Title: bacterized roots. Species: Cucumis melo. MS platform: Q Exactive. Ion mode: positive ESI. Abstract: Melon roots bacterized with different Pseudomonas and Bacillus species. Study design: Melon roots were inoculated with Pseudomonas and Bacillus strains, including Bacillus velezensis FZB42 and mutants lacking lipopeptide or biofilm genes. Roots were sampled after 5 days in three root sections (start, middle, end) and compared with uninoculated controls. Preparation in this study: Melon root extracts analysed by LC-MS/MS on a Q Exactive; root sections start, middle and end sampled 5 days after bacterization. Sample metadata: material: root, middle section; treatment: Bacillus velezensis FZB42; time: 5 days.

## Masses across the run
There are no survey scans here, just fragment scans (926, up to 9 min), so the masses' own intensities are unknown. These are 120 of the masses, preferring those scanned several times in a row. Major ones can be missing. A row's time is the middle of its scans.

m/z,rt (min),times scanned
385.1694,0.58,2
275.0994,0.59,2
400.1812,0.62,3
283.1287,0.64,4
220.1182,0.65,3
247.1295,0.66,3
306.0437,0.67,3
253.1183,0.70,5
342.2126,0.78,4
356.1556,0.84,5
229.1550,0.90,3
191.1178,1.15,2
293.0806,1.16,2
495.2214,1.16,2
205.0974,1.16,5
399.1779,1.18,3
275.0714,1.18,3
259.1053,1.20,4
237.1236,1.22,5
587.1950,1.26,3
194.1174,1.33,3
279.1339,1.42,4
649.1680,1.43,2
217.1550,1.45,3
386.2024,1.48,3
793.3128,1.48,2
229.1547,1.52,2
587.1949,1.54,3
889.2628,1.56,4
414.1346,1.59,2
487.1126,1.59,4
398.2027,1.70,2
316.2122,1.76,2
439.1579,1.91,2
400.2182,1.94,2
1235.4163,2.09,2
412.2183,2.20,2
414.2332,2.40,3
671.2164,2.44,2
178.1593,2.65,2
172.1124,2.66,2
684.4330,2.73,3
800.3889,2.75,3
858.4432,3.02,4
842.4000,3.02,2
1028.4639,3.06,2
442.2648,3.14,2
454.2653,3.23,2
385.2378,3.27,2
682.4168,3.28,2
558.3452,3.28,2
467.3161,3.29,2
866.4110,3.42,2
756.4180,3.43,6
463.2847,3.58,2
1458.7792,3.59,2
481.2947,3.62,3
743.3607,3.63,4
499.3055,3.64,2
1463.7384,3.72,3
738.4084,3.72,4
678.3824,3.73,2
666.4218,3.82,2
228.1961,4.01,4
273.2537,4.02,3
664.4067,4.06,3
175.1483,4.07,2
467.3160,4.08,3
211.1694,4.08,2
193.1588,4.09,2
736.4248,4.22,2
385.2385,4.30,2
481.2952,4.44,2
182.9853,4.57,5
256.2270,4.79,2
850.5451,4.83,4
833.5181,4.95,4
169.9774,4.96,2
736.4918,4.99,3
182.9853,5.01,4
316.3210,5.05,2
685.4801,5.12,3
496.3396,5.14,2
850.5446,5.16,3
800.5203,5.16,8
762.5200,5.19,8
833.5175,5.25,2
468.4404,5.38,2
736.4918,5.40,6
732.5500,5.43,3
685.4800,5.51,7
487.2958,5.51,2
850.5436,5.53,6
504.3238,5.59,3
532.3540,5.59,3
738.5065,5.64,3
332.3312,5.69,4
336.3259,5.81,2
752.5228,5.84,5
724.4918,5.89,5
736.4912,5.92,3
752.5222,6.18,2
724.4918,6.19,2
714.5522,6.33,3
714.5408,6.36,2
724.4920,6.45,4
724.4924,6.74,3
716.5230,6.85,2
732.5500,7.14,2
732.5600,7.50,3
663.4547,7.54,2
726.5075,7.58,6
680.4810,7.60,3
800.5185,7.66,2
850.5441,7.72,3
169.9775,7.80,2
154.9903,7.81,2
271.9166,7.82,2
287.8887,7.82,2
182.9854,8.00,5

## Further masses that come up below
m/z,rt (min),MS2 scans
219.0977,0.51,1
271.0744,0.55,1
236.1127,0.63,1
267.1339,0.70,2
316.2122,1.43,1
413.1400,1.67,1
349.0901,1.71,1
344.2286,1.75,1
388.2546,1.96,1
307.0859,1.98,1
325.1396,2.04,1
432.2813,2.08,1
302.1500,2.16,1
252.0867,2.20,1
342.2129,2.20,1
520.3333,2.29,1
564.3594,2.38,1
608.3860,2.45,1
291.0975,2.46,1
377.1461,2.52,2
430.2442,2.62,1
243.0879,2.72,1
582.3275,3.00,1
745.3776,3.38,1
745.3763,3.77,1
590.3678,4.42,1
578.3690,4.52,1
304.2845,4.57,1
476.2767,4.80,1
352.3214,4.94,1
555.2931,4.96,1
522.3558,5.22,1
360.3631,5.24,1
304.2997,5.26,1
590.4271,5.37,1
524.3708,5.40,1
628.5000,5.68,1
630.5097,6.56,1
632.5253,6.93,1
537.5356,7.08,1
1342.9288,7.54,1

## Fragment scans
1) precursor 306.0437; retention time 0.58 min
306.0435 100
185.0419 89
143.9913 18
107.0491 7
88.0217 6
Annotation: Likely CN(C)C(=S)SC1OC(CO)C(O)C(O)C1O (C9H17NO5S2, [M+Na]+).
Peak formulas, by exact mass: 306.0435 C9H17NNaO5S2+ (precursor); 143.9913 C3H7NNaS2+ (loss of C6H10O5); 107.0491 C7H7O+; 88.0217 C3H6NS+
Possible structures for C9H17NO5S2 [M+Na]+ (probability): CN(C)C(=S)SC1OC(CO)C(O)C(O)C1O (0.75); none of these (0.25)

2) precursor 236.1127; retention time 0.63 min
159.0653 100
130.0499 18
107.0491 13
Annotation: Tentatively triacetin, CC(=O)OCC(COC(C)=O)OC(C)=O or a related isomer (C9H14O6, [M+NH4]+).
Peak formulas, by exact mass: 159.0653 C7H11O4+ (loss of C2H7NO2); 107.0491 C7H7O+
Possible structures for C9H14O6 [M+NH4]+ (probability): triacetin, CC(=O)OCC(COC(C)=O)OC(C)=O (0.41); none of these (0.59)

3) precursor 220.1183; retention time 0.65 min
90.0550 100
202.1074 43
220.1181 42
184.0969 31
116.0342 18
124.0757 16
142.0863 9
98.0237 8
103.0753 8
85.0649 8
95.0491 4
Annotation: Putatively pantothenic acid (C9H17NO5, [M+H]+): CC(C)(CO)C(O)C(=O)NCCC(=O)O.
Peak formulas, by exact mass: 220.1181 C9H18NO5+ (precursor); 202.1074 C9H16NO4+ (loss of H2O); 184.0969 C9H14NO3+ (loss of 2 H2O); 142.0863 C7H12NO2+ (loss of C2H6O3); 124.0757 C7H10NO+; 116.0342 C4H6NO3+ (loss of C5H12O2); 103.0753 C5H11O2+ (loss of C4H7NO3); 98.0237 C4H4NO2+; 95.0491 C6H7O+; 90.0550 C3H8NO2+ (loss of C6H10O3); 85.0649 C5H9O+ (loss of C4H9NO4)

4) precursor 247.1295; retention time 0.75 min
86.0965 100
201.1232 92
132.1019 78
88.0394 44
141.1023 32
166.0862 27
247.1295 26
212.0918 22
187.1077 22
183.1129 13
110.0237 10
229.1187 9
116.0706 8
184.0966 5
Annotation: Formula C10H18N2O5, ion [M+H]+. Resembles aspartylleucine (CC(C)CC(NC(=O)C(N)CC(=O)O)C(=O)O) but not peak for peak; possibly an isomer. Class: Carboxylic acids and derivatives.
Peak formulas, by exact mass: 247.1295 C10H19N2O5+ (precursor); 229.1187 C10H17N2O4+ (loss of H2O); 212.0918 C10H14NO4+ (loss of H2O + NH3); 201.1232 C9H17N2O3+ (loss of CH2O2); 187.1077 C8H15N2O3+ (loss of C2H4O2); 184.0966 C9H14NO3+ (loss of CH5NO2); 183.1129 C9H15N2O2+ (loss of CH2O2 + H2O); 166.0862 C9H12NO2+; 141.1023 C7H13N2O+ (loss of C3H6O4); 132.1019 C6H14NO2+ (loss of C4H5NO3); 116.0706 C5H10NO2+ (loss of C5H9NO3); 110.0237 C5H4NO2+; 88.0394 C3H6NO2+ (loss of C7H13NO3); 86.0965 C5H12N+ (loss of C5H7NO5)

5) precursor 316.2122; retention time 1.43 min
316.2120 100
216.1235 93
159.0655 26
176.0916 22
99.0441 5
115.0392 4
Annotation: Tentatively COC(=O)CCC(=O)OCCN1C(C)(C)CC(O)CC1(C)C (C16H29NO5, [M+H]+).
Peak formulas, by exact mass: 316.2120 C16H30NO5+ (precursor); 216.1235 C10H18NO4+ (loss of C6H12O); 176.0916 C7H14NO4+ (loss of C9H16O); 159.0655 C7H11O4+ (loss of C9H19NO); 115.0392 C5H7O3+; 99.0441 C5H7O2+
Possible structures for C16H29NO5 [M+H]+ (probability): COC(=O)CCC(=O)OCCN1C(C)(C)CC(O)CC1(C)C (0.65); C=C(CC(=O)OC)OOCCN1C(C)(C)CC(O)CC1(C)C (0.06); COC(=O)CCC(=O)OCCN1C(C)(C)CCC(O)C1(C)C (0.03); none of these (0.26)

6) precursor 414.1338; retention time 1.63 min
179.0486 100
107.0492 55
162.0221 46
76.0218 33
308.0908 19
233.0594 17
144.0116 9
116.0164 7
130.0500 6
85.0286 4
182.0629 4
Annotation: Tentatively S-(4-Hydroxybenzyl)glutathione, NC(CCC(=O)NC(CSCc1ccc(O)cc1)C(=O)NCC(=O)O)C(=O)O or a related isomer (C17H23N3O7S, [M+H]+). Class: Carboxylic acids and derivatives.
Peak formulas, by exact mass: 308.0908 C10H18N3O6S+ (loss of C7H6O); 182.0629 C9H12NOS+; 162.0221 C5H8NO3S+; 144.0116 C5H6NO2S+; 130.0500 C5H8NO3+; 116.0164 C4H6NOS+; 107.0492 C7H7O+; 85.0286 C4H5O2+; 76.0218 C2H6NS+
Possible structures for C17H23N3O7S [M+H]+ (probability): S-(4-Hydroxybenzyl)glutathione, NC(CCC(=O)NC(CSCc1ccc(O)cc1)C(=O)NCC(=O)O)C(=O)O (0.17); NC(CCC(=O)NC(CSCc1ccccc1O)C(=O)NCC(=O)O)C(=O)O (0.03); none of these (0.80)

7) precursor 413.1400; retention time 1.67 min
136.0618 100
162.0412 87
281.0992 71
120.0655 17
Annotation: Likely N6-Threonylcarbamoyladenosine, CC(O)C(NC(=O)Nc1ncnc2c1ncn2C1OC(CO)C(O)C1O)C(=O)O (C15H20N6O8, [M+H]+). Class: Purine nucleosides.
Peak formulas, by exact mass: 281.0992 C10H13N6O4+ (loss of C5H8O4); 162.0412 C6H4N5O+; 136.0618 C5H6N5+ protonated adenine; 120.0655 C4H10NO3+
Possible structures for C15H20N6O8 [M+H]+ (probability): N6-Threonylcarbamoyladenosine, CC(O)C(NC(=O)Nc1ncnc2c1ncn2C1OC(CO)C(O)C1O)C(=O)O (0.76); none of these (0.24)

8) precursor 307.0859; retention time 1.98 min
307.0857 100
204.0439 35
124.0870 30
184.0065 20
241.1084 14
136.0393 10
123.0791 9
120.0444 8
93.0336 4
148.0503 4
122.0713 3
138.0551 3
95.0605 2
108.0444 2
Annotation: Likely Cc1cc(C)nc(NS(=O)(=O)c2ccc(NC=O)cc2)n1 (C13H14N4O3S, [M+H]+). Class: Benzene and substituted derivatives.
Peak formulas, by exact mass: 307.0857 C13H15N4O3S+ (precursor); 241.1084 C13H13N4O+ (loss of H2O2S); 204.0439 C6H10N3O3S+ (loss of C7H5N); 184.0065 C7H6NO3S+ (loss of C6H9N3); 148.0503 C7H6N3O+ (loss of C6H9NO2S); 138.0551 C7H8NO2+ (loss of C6H7N3OS); 136.0393 C7H6NO2+ (loss of C6H9N3OS); 124.0870 C6H10N3+ (loss of C7H5NO3S); 123.0791 C6H9N3+•; 122.0713 C6H8N3+ (loss of C7H7NO3S); 120.0444 C7H6NO+ (loss of C6H9N3O2S); 108.0444 C6H6NO+ (loss of C7H9N3O2S); 95.0605 C5H7N2+; 93.0336 C6H5O+
Possible structures for C13H14N4O3S [M+H]+ (probability): Cc1cc(C)nc(NS(=O)(=O)c2ccc(NC=O)cc2)n1 (0.73); none of these (0.27)

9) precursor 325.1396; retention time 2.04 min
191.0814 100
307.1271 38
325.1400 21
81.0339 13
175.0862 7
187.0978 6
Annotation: Likely Quinoxalinedione + 2Methyl +, Cc1cc2[nH]c(=O)c(=O)n(CC(O)C(O)C(O)CO)c2cc1C (C15H20N2O6, [M+H]+). Class: Diazanaphthalenes.
Peak formulas, by exact mass: 325.1400 C15H21N2O6+ (precursor); 191.0814 C10H11N2O2+ (loss of C5H10O4); 175.0862 C10H11N2O+ (loss of C5H10O5); 81.0339 C5H5O+
Possible structures for C15H20N2O6 [M+H]+ (probability): Quinoxalinedione + 2Methyl +, Cc1cc2[nH]c(=O)c(=O)n(CC(O)C(O)C(O)CO)c2cc1C (0.83); none of these (0.17)

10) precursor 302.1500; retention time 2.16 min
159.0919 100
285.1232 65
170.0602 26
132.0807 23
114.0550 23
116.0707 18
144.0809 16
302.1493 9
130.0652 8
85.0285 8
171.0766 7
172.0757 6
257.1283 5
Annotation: [M+H]+ of trp-pro (C16H19N3O3); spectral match. NC(Cc1c[nH]c2ccccc12)C(=O)N1CCCC1C(=O)O Stereochemistry is not determined.
Peak formulas, by exact mass: 302.1493 C16H20N3O3+ (precursor); 285.1232 C16H17N2O3+ (loss of NH3); 257.1283 C15H17N2O2+ (loss of CH3NO); 170.0602 C11H8NO+ (loss of C5H12N2O2); 159.0919 C10H11N2+ tryptophan immonium; 144.0809 C10H10N+ (loss of C6H10N2O3); 132.0807 C9H10N+ (loss of C7H10N2O3)

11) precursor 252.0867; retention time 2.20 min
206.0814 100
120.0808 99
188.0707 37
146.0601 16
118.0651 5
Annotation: Likely n-carboxyacetyl-d-phenylalanine, O=C(O)CC(=O)NC(Cc1ccccc1)C(=O)O (C12H13NO5, [M+H]+). Class: Carboxylic acids and derivatives.
Peak formulas, by exact mass: 206.0814 C11H12NO3+ (loss of CH2O2); 188.0707 C11H10NO2+ (loss of CH2O2 + H2O); 146.0601 C9H8NO+ (loss of C3H6O4); 120.0808 C8H10N+ phenylalanine immonium; 118.0651 C8H8N+ (loss of C4H6O5)
Possible structures for C12H13NO5 [M+H]+ (probability): n-carboxyacetyl-d-phenylalanine, O=C(O)CC(=O)NC(Cc1ccccc1)C(=O)O (0.75); none of these (0.25)

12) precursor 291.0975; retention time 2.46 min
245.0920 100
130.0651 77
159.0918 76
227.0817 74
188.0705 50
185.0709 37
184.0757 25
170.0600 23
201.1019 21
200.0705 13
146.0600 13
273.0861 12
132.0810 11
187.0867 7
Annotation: Tentatively Malonyltryptophan, O=C(O)CC(=O)NC(Cc1c[nH]c2ccccc12)C(=O)O (C14H14N2O5, [M+H]+). Class: Carboxylic acids and derivatives.
Peak formulas, by exact mass: 273.0861 C14H13N2O4+ (loss of H2O); 245.0920 C13H13N2O3+ (loss of CH2O2); 227.0817 C13H11N2O2+ (loss of CH2O2 + H2O); 201.1019 C12H13N2O+ (loss of C2H2O4); 200.0705 C12H10NO2+ (loss of C2H5NO3); 188.0705 C11H10NO2+ (loss of C3H5NO3); 187.0867 C11H11N2O+ (loss of C3H4O4); 185.0709 C11H9N2O+ (loss of C3H6O4); 184.0757 C12H10NO+ (loss of C2H5NO4); 170.0600 C11H8NO+ (loss of C3H7NO4); 159.0918 C10H11N2+ (loss of C4H4O5); 146.0600 C9H8NO+ (loss of C5H7NO4); 132.0810 C9H10N+ (loss of C5H5NO5); 130.0651 C9H8N+ (loss of C5H7NO5)
Possible structures for C14H14N2O5 [M+H]+ (probability): Malonyltryptophan, O=C(O)CC(=O)NC(Cc1c[nH]c2ccccc12)C(=O)O (0.68); none of these (0.32)

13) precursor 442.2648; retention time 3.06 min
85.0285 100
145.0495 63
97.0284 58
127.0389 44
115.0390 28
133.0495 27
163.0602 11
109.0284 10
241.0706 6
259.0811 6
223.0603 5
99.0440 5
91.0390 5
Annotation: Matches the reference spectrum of 2-octoxy-6-[[(2S,3R,4S,5R)-3,4,5-trihydroxyoxan-2-yl]oxymethyl]oxane-3,4,5-triol. Formula C19H36O10, ion [M+NH4]+, structure O1CC(O)C(O)C(O)C1OCC1OC(OCCCCCCCC)C(O)C(O)C1O. A positional isomer or stereoisomer could give the same spectrum. Belongs to Lipids and lipid-like molecules > Fatty Acyls.
Peak formulas, by exact mass: 241.0706 C11H13O6+; 223.0603 C11H11O5+; 163.0602 C6H11O5+; 145.0495 C6H9O4+; 133.0495 C5H9O4+; 127.0389 C6H7O3+; 115.0390 C5H7O3+; 109.0284 C6H5O2+; 99.0440 C5H7O2+; 97.0284 C5H5O2+; 91.0390 C3H7O3+; 85.0285 C4H5O2+

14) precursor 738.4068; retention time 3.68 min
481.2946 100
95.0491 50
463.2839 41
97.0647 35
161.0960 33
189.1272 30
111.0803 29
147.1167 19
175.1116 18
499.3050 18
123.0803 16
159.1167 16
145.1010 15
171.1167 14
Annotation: Cucurbitacin B 2-O-beta-D-glucoside, C38H56O13, [M+NH4]+, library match (level 2). SMILES CC(=O)OC(C)(C)C=CC(=O)C(C)(O)C1C(O)CC2(C)C3CC=C4C(CC(OC5OC(CO)C(O)C(O)C5O)C(=O)C4(C)C)C3(C)C(=O)CC12C Regioisomers cannot be ruled out by MS2.
Peak formulas, by exact mass: 481.2946 C30H41O5+; 189.1272 C13H17O+; 175.1116 C12H15O+; 171.1167 C13H15+; 161.0960 C11H13O+; 159.1167 C12H15+; 147.1167 C11H15+; 145.1010 C11H13+; 123.0803 C8H11O+; 111.0803 C7H11O+; 97.0647 C6H9O+; 95.0491 C6H7O+

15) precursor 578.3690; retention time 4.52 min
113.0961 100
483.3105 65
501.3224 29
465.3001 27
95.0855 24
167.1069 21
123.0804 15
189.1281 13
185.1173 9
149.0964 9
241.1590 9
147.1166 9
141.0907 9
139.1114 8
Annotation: [M+NH4]+ of C32H48O8. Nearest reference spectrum Dihydrocucurbitacin b, CC(=O)OC(C)(C)CCC(=O)C(C)(O)C1C(O)CC2(C)C3CC=C4C(CC(O)C(=O)C4(C)C)C3(C)C(=O)CC12C; the fit is partial, so an isomer is as likely. Compound class: Lipids and lipid-like molecules / Steroids and steroid derivatives.
Peak formulas, by exact mass: 501.3224 C30H45O6+ (loss of C2H7NO2); 483.3105 C30H43O5+; 465.3001 C30H41O4+; 189.1281 C13H17O+; 185.1173 C10H17O3+; 167.1069 C10H15O2+; 149.0964 C10H13O+; 147.1166 C11H15+; 141.0907 C8H13O2+; 139.1114 C9H15O+; 123.0804 C8H11O+; 113.0961 C7H13O+; 95.0855 C7H11+

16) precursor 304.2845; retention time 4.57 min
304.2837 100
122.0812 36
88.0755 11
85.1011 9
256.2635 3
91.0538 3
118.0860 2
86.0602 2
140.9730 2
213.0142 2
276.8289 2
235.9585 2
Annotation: Tentatively N,N-bis(2-hydroxyethyl)tridecan-1-amine oxide, CCCCCCCCCCCCC[N+]([O-])(CCO)CCO or a related isomer (C17H37NO3, [M+H]+). Class: Organonitrogen compounds.
Peak formulas, by exact mass: 304.2837 C17H38NO3+ (precursor); 256.2635 C16H34NO+ (loss of CH4O2); 122.0812 C4H12NO3+ (loss of C13H26); 118.0860 C5H12NO2+ (loss of C12H26O); 91.0538 C7H7+; 88.0755 C4H10NO+; 86.0602 C4H8NO+; 85.1011 C6H13+

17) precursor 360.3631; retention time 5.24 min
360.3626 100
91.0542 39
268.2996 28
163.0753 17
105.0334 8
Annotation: Tentatively Cetalkonium, CCCCCCCCCCCCCCCC[N+](C)(C)Cc1ccccc1 or a related isomer (C25H46N, [M]+). Class: Benzene and substituted derivatives.
Peak formulas, by exact mass: 360.3626 C25H46N+ (precursor); 268.2996 C18H38N+ (loss of C7H8); 91.0542 C7H7+

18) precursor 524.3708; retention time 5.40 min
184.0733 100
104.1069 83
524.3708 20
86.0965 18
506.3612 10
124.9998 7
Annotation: Lipid: LPC 18:0 (C26H54NO7P, [M+H]+). The spectrum gives chain length, not branching or attachment site.
Peak formulas, by exact mass: 524.3708 C26H55NO7P+ (precursor); 506.3612 C26H53NO6P+ (loss of H2O); 184.0733 C5H15NO4P+; 124.9998 C2H6O4P+; 104.1069 C5H14NO+; 86.0965 C5H12N+

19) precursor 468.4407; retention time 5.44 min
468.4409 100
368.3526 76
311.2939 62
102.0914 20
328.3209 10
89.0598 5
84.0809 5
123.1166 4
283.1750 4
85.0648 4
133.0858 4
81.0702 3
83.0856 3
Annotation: [M+H]+ of C29H57NO3; probably CCCCCCCCCCCCCCCCCC(=O)OCCN1C(C)(C)CC(O)CC1(C)C or a near isomer.
Peak formulas, by exact mass: 468.4409 C29H58NO3+ (precursor); 368.3526 C23H46NO2+ (loss of C6H12O); 328.3209 C20H42NO2+ (loss of C9H16O); 311.2939 C20H39O2+ (loss of C9H19NO); 123.1166 C9H15+; 102.0914 C5H12NO+; 85.0648 C5H9O+; 84.0809 C5H10N+; 83.0856 C6H11+; 81.0702 C6H9+

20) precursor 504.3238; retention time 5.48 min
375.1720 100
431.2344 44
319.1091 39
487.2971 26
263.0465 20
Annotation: Tentatively CC(C)(C)c1cc2c(c(C(C)(C)C)c1)OP(=O)(O)Oc1c(cc(C(C)(C)C)cc1C(C)(C)C)C2 (C29H43O4P, [M+NH4]+).
Peak formulas, by exact mass: 487.2971 C29H44O4P+ (loss of NH3); 431.2344 C25H36O4P+ (loss of C4H11N); 375.1720 C21H28O4P+ (loss of C8H19N); 319.1091 C17H20O4P+ (loss of C12H27N); 263.0465 C13H12O4P+
Possible structures for C29H43O4P [M+NH4]+ (probability): CC(C)(C)c1cc2c(c(C(C)(C)C)c1)OP(=O)(O)Oc1c(cc(C(C)(C)C)cc1C(C)(C)C)C2 (0.63); none of these (0.37)

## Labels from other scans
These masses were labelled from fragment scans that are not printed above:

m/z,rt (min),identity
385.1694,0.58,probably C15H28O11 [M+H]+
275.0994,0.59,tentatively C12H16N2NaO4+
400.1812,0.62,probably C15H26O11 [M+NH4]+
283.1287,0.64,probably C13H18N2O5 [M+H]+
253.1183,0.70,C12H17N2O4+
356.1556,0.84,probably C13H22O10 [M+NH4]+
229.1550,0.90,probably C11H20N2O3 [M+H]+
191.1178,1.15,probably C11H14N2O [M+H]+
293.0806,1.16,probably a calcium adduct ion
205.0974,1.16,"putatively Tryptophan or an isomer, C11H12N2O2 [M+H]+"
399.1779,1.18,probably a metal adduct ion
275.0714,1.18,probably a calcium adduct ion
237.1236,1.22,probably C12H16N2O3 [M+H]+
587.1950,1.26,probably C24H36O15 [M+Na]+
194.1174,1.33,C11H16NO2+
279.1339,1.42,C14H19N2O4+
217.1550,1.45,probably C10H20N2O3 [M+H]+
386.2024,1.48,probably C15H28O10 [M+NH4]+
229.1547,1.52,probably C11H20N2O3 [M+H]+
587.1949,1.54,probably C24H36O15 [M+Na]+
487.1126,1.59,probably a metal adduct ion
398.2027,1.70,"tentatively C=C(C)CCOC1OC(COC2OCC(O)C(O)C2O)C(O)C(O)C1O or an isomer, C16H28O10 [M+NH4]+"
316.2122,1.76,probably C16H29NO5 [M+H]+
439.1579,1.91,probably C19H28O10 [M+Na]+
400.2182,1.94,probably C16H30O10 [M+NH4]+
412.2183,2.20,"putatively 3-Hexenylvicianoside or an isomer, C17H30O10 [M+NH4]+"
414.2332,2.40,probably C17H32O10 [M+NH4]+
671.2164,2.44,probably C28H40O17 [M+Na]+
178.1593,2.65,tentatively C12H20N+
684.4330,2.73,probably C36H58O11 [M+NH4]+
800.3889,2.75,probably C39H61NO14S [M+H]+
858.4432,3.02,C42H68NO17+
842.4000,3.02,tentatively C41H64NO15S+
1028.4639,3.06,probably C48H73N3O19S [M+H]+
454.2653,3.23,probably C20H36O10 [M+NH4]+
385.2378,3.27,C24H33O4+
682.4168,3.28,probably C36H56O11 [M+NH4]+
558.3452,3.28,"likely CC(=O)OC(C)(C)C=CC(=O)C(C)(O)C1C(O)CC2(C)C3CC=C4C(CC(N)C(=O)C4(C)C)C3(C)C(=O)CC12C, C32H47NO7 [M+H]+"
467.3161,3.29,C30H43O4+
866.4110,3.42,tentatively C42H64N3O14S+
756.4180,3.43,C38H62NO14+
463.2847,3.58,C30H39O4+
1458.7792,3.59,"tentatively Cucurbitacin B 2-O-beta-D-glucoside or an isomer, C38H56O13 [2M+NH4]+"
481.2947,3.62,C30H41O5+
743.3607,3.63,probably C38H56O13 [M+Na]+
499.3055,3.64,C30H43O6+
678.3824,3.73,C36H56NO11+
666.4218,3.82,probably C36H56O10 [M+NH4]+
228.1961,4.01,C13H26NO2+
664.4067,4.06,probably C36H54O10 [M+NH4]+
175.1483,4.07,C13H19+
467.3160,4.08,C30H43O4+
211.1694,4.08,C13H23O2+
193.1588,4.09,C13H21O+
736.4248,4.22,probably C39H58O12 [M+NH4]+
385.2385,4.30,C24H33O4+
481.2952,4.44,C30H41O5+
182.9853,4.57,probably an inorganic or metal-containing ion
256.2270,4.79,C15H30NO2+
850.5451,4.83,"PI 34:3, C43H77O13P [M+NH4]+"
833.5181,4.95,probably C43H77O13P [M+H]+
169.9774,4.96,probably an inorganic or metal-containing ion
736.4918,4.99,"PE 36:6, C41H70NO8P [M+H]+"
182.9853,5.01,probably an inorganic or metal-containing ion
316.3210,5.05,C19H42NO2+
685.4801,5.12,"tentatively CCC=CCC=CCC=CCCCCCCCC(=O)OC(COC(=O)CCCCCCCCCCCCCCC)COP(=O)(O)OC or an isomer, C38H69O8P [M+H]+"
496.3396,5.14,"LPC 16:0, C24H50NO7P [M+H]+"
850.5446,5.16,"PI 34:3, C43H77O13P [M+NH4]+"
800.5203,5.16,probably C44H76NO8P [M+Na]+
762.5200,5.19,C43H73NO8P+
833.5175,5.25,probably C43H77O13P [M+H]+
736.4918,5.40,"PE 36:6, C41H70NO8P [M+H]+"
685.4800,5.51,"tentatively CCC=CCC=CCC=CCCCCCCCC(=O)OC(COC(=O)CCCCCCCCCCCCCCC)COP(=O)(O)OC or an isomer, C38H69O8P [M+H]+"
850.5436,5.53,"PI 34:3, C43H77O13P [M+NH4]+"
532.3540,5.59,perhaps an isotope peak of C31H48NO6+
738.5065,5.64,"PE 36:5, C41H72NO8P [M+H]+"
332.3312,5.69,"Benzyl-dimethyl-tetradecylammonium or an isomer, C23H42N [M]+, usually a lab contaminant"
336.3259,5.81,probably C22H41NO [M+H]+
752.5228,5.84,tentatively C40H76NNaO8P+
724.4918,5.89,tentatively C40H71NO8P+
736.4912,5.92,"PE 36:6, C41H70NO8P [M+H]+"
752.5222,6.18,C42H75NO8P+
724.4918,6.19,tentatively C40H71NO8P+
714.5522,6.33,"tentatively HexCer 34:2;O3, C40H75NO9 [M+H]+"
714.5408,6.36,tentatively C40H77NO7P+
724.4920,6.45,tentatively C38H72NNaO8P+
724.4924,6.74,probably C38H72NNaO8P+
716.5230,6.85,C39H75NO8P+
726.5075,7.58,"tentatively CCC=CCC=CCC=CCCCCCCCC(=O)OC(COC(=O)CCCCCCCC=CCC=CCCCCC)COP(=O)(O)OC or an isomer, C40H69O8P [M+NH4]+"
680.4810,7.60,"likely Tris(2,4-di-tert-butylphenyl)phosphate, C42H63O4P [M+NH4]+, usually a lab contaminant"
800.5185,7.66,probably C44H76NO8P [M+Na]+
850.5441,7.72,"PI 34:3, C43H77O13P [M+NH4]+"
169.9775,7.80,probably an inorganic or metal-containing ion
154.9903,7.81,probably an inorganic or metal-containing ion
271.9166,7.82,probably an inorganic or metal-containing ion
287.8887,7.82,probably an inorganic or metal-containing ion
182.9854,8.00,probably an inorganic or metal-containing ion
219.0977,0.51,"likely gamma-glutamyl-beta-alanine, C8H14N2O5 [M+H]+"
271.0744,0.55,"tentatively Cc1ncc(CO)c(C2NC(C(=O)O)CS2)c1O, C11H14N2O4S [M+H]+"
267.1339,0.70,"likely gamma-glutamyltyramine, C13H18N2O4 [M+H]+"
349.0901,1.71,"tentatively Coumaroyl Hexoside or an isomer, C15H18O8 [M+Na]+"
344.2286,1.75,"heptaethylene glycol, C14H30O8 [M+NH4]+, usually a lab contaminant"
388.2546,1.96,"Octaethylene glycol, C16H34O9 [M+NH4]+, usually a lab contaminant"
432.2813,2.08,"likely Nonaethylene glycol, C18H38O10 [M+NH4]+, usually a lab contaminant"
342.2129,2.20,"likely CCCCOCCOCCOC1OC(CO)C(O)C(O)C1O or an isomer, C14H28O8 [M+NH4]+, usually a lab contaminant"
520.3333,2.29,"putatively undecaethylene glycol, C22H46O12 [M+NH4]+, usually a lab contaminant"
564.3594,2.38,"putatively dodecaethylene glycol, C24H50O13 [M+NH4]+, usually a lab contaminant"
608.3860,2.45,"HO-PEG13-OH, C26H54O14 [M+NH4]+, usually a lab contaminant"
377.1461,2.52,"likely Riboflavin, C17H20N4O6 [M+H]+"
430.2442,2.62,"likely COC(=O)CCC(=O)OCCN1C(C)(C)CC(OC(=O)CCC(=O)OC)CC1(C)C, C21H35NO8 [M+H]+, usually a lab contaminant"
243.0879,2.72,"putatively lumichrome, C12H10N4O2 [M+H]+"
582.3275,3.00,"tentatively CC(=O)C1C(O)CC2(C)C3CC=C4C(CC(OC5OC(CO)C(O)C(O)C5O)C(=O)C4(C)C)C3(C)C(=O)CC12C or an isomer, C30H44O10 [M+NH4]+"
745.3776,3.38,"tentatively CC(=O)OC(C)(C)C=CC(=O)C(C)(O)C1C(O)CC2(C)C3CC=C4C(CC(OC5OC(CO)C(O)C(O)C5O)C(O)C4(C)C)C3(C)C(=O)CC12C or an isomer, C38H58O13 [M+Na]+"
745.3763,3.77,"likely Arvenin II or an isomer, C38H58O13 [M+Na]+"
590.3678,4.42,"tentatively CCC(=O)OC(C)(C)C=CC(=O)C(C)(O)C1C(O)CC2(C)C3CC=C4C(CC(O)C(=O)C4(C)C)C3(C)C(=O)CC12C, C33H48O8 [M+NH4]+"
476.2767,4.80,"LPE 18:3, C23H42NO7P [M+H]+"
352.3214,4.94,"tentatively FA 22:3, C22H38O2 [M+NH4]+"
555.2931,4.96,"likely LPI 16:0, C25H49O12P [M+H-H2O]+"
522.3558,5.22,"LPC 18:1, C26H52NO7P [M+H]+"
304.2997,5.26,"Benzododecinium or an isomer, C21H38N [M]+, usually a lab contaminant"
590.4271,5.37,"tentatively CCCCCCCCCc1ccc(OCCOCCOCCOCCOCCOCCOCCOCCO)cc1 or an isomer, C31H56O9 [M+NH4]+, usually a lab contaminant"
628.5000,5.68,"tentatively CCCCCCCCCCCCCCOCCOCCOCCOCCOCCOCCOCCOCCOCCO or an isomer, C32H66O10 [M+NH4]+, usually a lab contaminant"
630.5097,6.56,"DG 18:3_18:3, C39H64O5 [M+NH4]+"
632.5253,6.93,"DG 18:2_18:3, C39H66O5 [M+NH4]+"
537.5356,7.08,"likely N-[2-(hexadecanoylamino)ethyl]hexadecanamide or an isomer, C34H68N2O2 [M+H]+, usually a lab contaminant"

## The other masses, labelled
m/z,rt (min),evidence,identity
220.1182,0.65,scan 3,"putatively pantothenic acid, C9H17NO5 [M+H]+"
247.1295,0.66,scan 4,"tentatively aspartylleucine or an isomer, C10H18N2O5 [M+H]+"
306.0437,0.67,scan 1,"likely CN(C)C(=S)SC1OC(CO)C(O)C(O)C1O, C9H17NO5S2 [M+Na]+"
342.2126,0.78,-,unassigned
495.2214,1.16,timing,probably [2M+Na]+ of the molecule that gives 237.1236 (C12H16N2O3)
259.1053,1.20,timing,probably [M+Na]+ of the molecule that gives 237.1236 (C12H16N2O3)
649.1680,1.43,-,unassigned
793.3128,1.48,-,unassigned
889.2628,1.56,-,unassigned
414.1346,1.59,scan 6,"tentatively S-(4-Hydroxybenzyl)glutathione or an isomer, C17H23N3O7S [M+H]+"
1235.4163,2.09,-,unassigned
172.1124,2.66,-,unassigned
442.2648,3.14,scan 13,"putatively 2-octoxy-6-[[(2S,3R,4S,5R)-3,4,5-trihydroxyoxan-2-yl]oxymethyl]oxane-3,4,5-triol or an isomer, C19H36O10 [M+NH4]+"
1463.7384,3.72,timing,probably [2M+Na]+ of the molecule that gives 738.4084 (putatively Cucurbitacin B 2-O-beta-D-glucoside or an isomer)
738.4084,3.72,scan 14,"putatively Cucurbitacin B 2-O-beta-D-glucoside or an isomer, C38H56O13 [M+NH4]+"
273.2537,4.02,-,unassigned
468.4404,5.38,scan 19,"likely CCCCCCCCCCCCCCCCCC(=O)OCCN1C(C)(C)CC(O)CC1(C)C or an isomer, C29H57NO3 [M+H]+, usually a lab contaminant"
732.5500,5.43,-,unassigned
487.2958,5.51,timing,"probably [M+H]+ of the molecule that gives 504.3238 (C29H43O4P), usually a lab contaminant"
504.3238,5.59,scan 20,"tentatively CC(C)(C)c1cc2c(c(C(C)(C)C)c1)OP(=O)(O)Oc1c(cc(C(C)(C)C)cc1C(C)(C)C)C2, C29H43O4P [M+NH4]+, usually a lab contaminant"
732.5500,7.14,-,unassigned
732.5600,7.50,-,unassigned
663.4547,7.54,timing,"probably [M+H]+ of the molecule that gives 680.4810 (likely Tris(2,4-di-tert-butylphenyl)phosphate), usually a lab contaminant"
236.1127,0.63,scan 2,"tentatively triacetin or an isomer, C9H14O6 [M+NH4]+"
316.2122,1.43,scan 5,"tentatively COC(=O)CCC(=O)OCCN1C(C)(C)CC(O)CC1(C)C, C16H29NO5 [M+H]+, usually a lab contaminant"
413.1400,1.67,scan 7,"likely N6-Threonylcarbamoyladenosine, C15H20N6O8 [M+H]+"
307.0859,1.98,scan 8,"likely Cc1cc(C)nc(NS(=O)(=O)c2ccc(NC=O)cc2)n1, C13H14N4O3S [M+H]+"
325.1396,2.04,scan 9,"likely Quinoxalinedione + 2Methyl +, C15H20N2O6 [M+H]+"
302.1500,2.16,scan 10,"putatively trp-pro, C16H19N3O3 [M+H]+"
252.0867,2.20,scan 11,"likely n-carboxyacetyl-d-phenylalanine, C12H13NO5 [M+H]+"
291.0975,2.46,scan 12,"tentatively Malonyltryptophan, C14H14N2O5 [M+H]+"
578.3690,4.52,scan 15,"tentatively Dihydrocucurbitacin b or an isomer, C32H48O8 [M+NH4]+"
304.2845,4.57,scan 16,"tentatively N,N-bis(2-hydroxyethyl)tridecan-1-amine oxide or an isomer, C17H37NO3 [M+H]+, usually a lab contaminant"
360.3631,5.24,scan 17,"tentatively Cetalkonium or an isomer, C25H46N [M]+, usually a lab contaminant"
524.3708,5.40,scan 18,"LPC 18:0, C26H54NO7P [M+H]+"
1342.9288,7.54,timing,"probably [2M+NH4]+ of the molecule that gives 680.4810 (likely Tris(2,4-di-tert-butylphenyl)phosphate), usually a lab contaminant"

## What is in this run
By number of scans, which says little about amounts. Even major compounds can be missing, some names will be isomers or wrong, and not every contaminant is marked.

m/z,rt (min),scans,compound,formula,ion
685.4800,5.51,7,tentatively CCC=CCC=CCC=CCCCCCCCC(=O)OC(COC(=O)CCCCCCCCCCCCCCC)COP(=O)(O)OC or an isomer,C38H69O8P,[M+H]+
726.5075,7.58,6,tentatively CCC=CCC=CCC=CCCCCCCCC(=O)OC(COC(=O)CCCCCCCC=CCC=CCCCCC)COP(=O)(O)OC or an isomer,C40H69O8P,[M+NH4]+
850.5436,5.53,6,PI 34:3,C43H77O13P,[M+NH4]+
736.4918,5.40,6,PE 36:6,C41H70NO8P,[M+H]+
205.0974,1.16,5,putatively Tryptophan or an isomer,C11H12N2O2,[M+H]+
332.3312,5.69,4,"Benzyl-dimethyl-tetradecylammonium or an isomer, usually a lab contaminant",C23H42N,[M]+
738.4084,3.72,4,putatively Cucurbitacin B 2-O-beta-D-glucoside or an isomer,C38H56O13,[M+NH4]+
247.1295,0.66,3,tentatively aspartylleucine or an isomer,C10H18N2O5,[M+H]+
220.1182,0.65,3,putatively pantothenic acid,C9H17NO5,[M+H]+
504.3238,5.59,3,"tentatively CC(C)(C)c1cc2c(c(C(C)(C)C)c1)OP(=O)(O)Oc1c(cc(C(C)(C)C)cc1C(C)(C)C)C2, usually a lab contaminant",C29H43O4P,[M+NH4]+
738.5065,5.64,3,PE 36:5,C41H72NO8P,[M+H]+
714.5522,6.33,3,tentatively HexCer 34:2;O3,C40H75NO9,[M+H]+
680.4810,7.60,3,"likely Tris(2,4-di-tert-butylphenyl)phosphate, usually a lab contaminant",C42H63O4P,[M+NH4]+
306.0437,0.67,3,likely CN(C)C(=S)SC1OC(CO)C(O)C(O)C1O,C9H17NO5S2,[M+Na]+
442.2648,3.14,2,"putatively 2-octoxy-6-[[(2S,3R,4S,5R)-3,4,5-trihydroxyoxan-2-yl]oxymethyl]oxane-3,4,5-triol or an isomer",C19H36O10,[M+NH4]+
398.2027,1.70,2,tentatively C=C(C)CCOC1OC(COC2OCC(O)C(O)C2O)C(O)C(O)C1O or an isomer,C16H28O10,[M+NH4]+
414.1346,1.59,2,tentatively S-(4-Hydroxybenzyl)glutathione or an isomer,C17H23N3O7S,[M+H]+
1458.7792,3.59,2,tentatively Cucurbitacin B 2-O-beta-D-glucoside or an isomer,C38H56O13,[2M+NH4]+
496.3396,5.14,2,LPC 16:0,C24H50NO7P,[M+H]+
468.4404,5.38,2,"likely CCCCCCCCCCCCCCCCCC(=O)OCCN1C(C)(C)CC(O)CC1(C)C or an isomer, usually a lab contaminant",C29H57NO3,[M+H]+
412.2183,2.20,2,putatively 3-Hexenylvicianoside or an isomer,C17H30O10,[M+NH4]+
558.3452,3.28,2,likely CC(=O)OC(C)(C)C=CC(=O)C(C)(O)C1C(O)CC2(C)C3CC=C4C(CC(N)C(=O)C4(C)C)C3(C)C(=O)CC12C,C32H47NO7,[M+H]+
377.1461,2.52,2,likely Riboflavin,C17H20N4O6,[M+H]+
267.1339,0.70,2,likely gamma-glutamyltyramine,C13H18N2O4,[M+H]+
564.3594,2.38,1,"putatively dodecaethylene glycol, usually a lab contaminant",C24H50O13,[M+NH4]+
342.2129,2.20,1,"likely CCCCOCCOCCOC1OC(CO)C(O)C(O)C1O or an isomer, usually a lab contaminant",C14H28O8,[M+NH4]+
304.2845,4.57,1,"tentatively N,N-bis(2-hydroxyethyl)tridecan-1-amine oxide or an isomer, usually a lab contaminant",C17H37NO3,[M+H]+
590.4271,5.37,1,"tentatively CCCCCCCCCc1ccc(OCCOCCOCCOCCOCCOCCOCCOCCO)cc1 or an isomer, usually a lab contaminant",C31H56O9,[M+NH4]+
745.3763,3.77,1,likely Arvenin II or an isomer,C38H58O13,[M+Na]+
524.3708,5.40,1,LPC 18:0,C26H54NO7P,[M+H]+
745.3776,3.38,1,tentatively CC(=O)OC(C)(C)C=CC(=O)C(C)(O)C1C(O)CC2(C)C3CC=C4C(CC(OC5OC(CO)C(O)C(O)C5O)C(O)C4(C)C)C3(C)C(=O)CC12C or an isomer,C38H58O13,[M+Na]+
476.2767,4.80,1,LPE 18:3,C23H42NO7P,[M+H]+
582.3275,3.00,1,tentatively CC(=O)C1C(O)CC2(C)C3CC=C4C(CC(OC5OC(CO)C(O)C(O)C5O)C(=O)C4(C)C)C3(C)C(=O)CC12C or an isomer,C30H44O10,[M+NH4]+
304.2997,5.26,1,"Benzododecinium or an isomer, usually a lab contaminant",C21H38N,[M]+
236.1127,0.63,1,tentatively triacetin or an isomer,C9H14O6,[M+NH4]+
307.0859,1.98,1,likely Cc1cc(C)nc(NS(=O)(=O)c2ccc(NC=O)cc2)n1,C13H14N4O3S,[M+H]+
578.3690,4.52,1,tentatively Dihydrocucurbitacin b or an isomer,C32H48O8,[M+NH4]+
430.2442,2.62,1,"likely COC(=O)CCC(=O)OCCN1C(C)(C)CC(OC(=O)CCC(=O)OC)CC1(C)C, usually a lab contaminant",C21H35NO8,[M+H]+
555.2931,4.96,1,likely LPI 16:0,C25H49O12P,[M+H-H2O]+
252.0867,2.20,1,likely n-carboxyacetyl-d-phenylalanine,C12H13NO5,[M+H]+
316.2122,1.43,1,"tentatively COC(=O)CCC(=O)OCCN1C(C)(C)CC(O)CC1(C)C, usually a lab contaminant",C16H29NO5,[M+H]+
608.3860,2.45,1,"HO-PEG13-OH, usually a lab contaminant",C26H54O14,[M+NH4]+
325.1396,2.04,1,likely Quinoxalinedione + 2Methyl +,C15H20N2O6,[M+H]+
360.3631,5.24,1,"tentatively Cetalkonium or an isomer, usually a lab contaminant",C25H46N,[M]+
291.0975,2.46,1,tentatively Malonyltryptophan,C14H14N2O5,[M+H]+
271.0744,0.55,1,tentatively Cc1ncc(CO)c(C2NC(C(=O)O)CS2)c1O,C11H14N2O4S,[M+H]+
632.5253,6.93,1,DG 18:2_18:3,C39H66O5,[M+NH4]+
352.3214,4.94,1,tentatively FA 22:3,C22H38O2,[M+NH4]+
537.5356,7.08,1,"likely N-[2-(hexadecanoylamino)ethyl]hexadecanamide or an isomer, usually a lab contaminant",C34H68N2O2,[M+H]+
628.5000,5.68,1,"tentatively CCCCCCCCCCCCCCOCCOCCOCCOCCOCCOCCOCCOCCOCCO or an isomer, usually a lab contaminant",C32H66O10,[M+NH4]+
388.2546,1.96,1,"Octaethylene glycol, usually a lab contaminant",C16H34O9,[M+NH4]+
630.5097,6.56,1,DG 18:3_18:3,C39H64O5,[M+NH4]+
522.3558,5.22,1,LPC 18:1,C26H52NO7P,[M+H]+
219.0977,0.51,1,likely gamma-glutamyl-beta-alanine,C8H14N2O5,[M+H]+
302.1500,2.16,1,putatively trp-pro,C16H19N3O3,[M+H]+
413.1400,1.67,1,likely N6-Threonylcarbamoyladenosine,C15H20N6O8,[M+H]+
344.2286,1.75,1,"heptaethylene glycol, usually a lab contaminant",C14H30O8,[M+NH4]+
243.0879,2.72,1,putatively lumichrome,C12H10N4O2,[M+H]+
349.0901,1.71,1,tentatively Coumaroyl Hexoside or an isomer,C15H18O8,[M+Na]+
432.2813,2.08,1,"likely Nonaethylene glycol, usually a lab contaminant",C18H38O10,[M+NH4]+
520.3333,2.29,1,"putatively undecaethylene glycol, usually a lab contaminant",C22H46O12,[M+NH4]+
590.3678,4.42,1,tentatively CCC(=O)OC(C)(C)C=CC(=O)C(C)(O)C1C(O)CC2(C)C3CC=C4C(CC(O)C(=O)C4(C)C)C3(C)C(=O)CC12C,C33H48O8,[M+NH4]+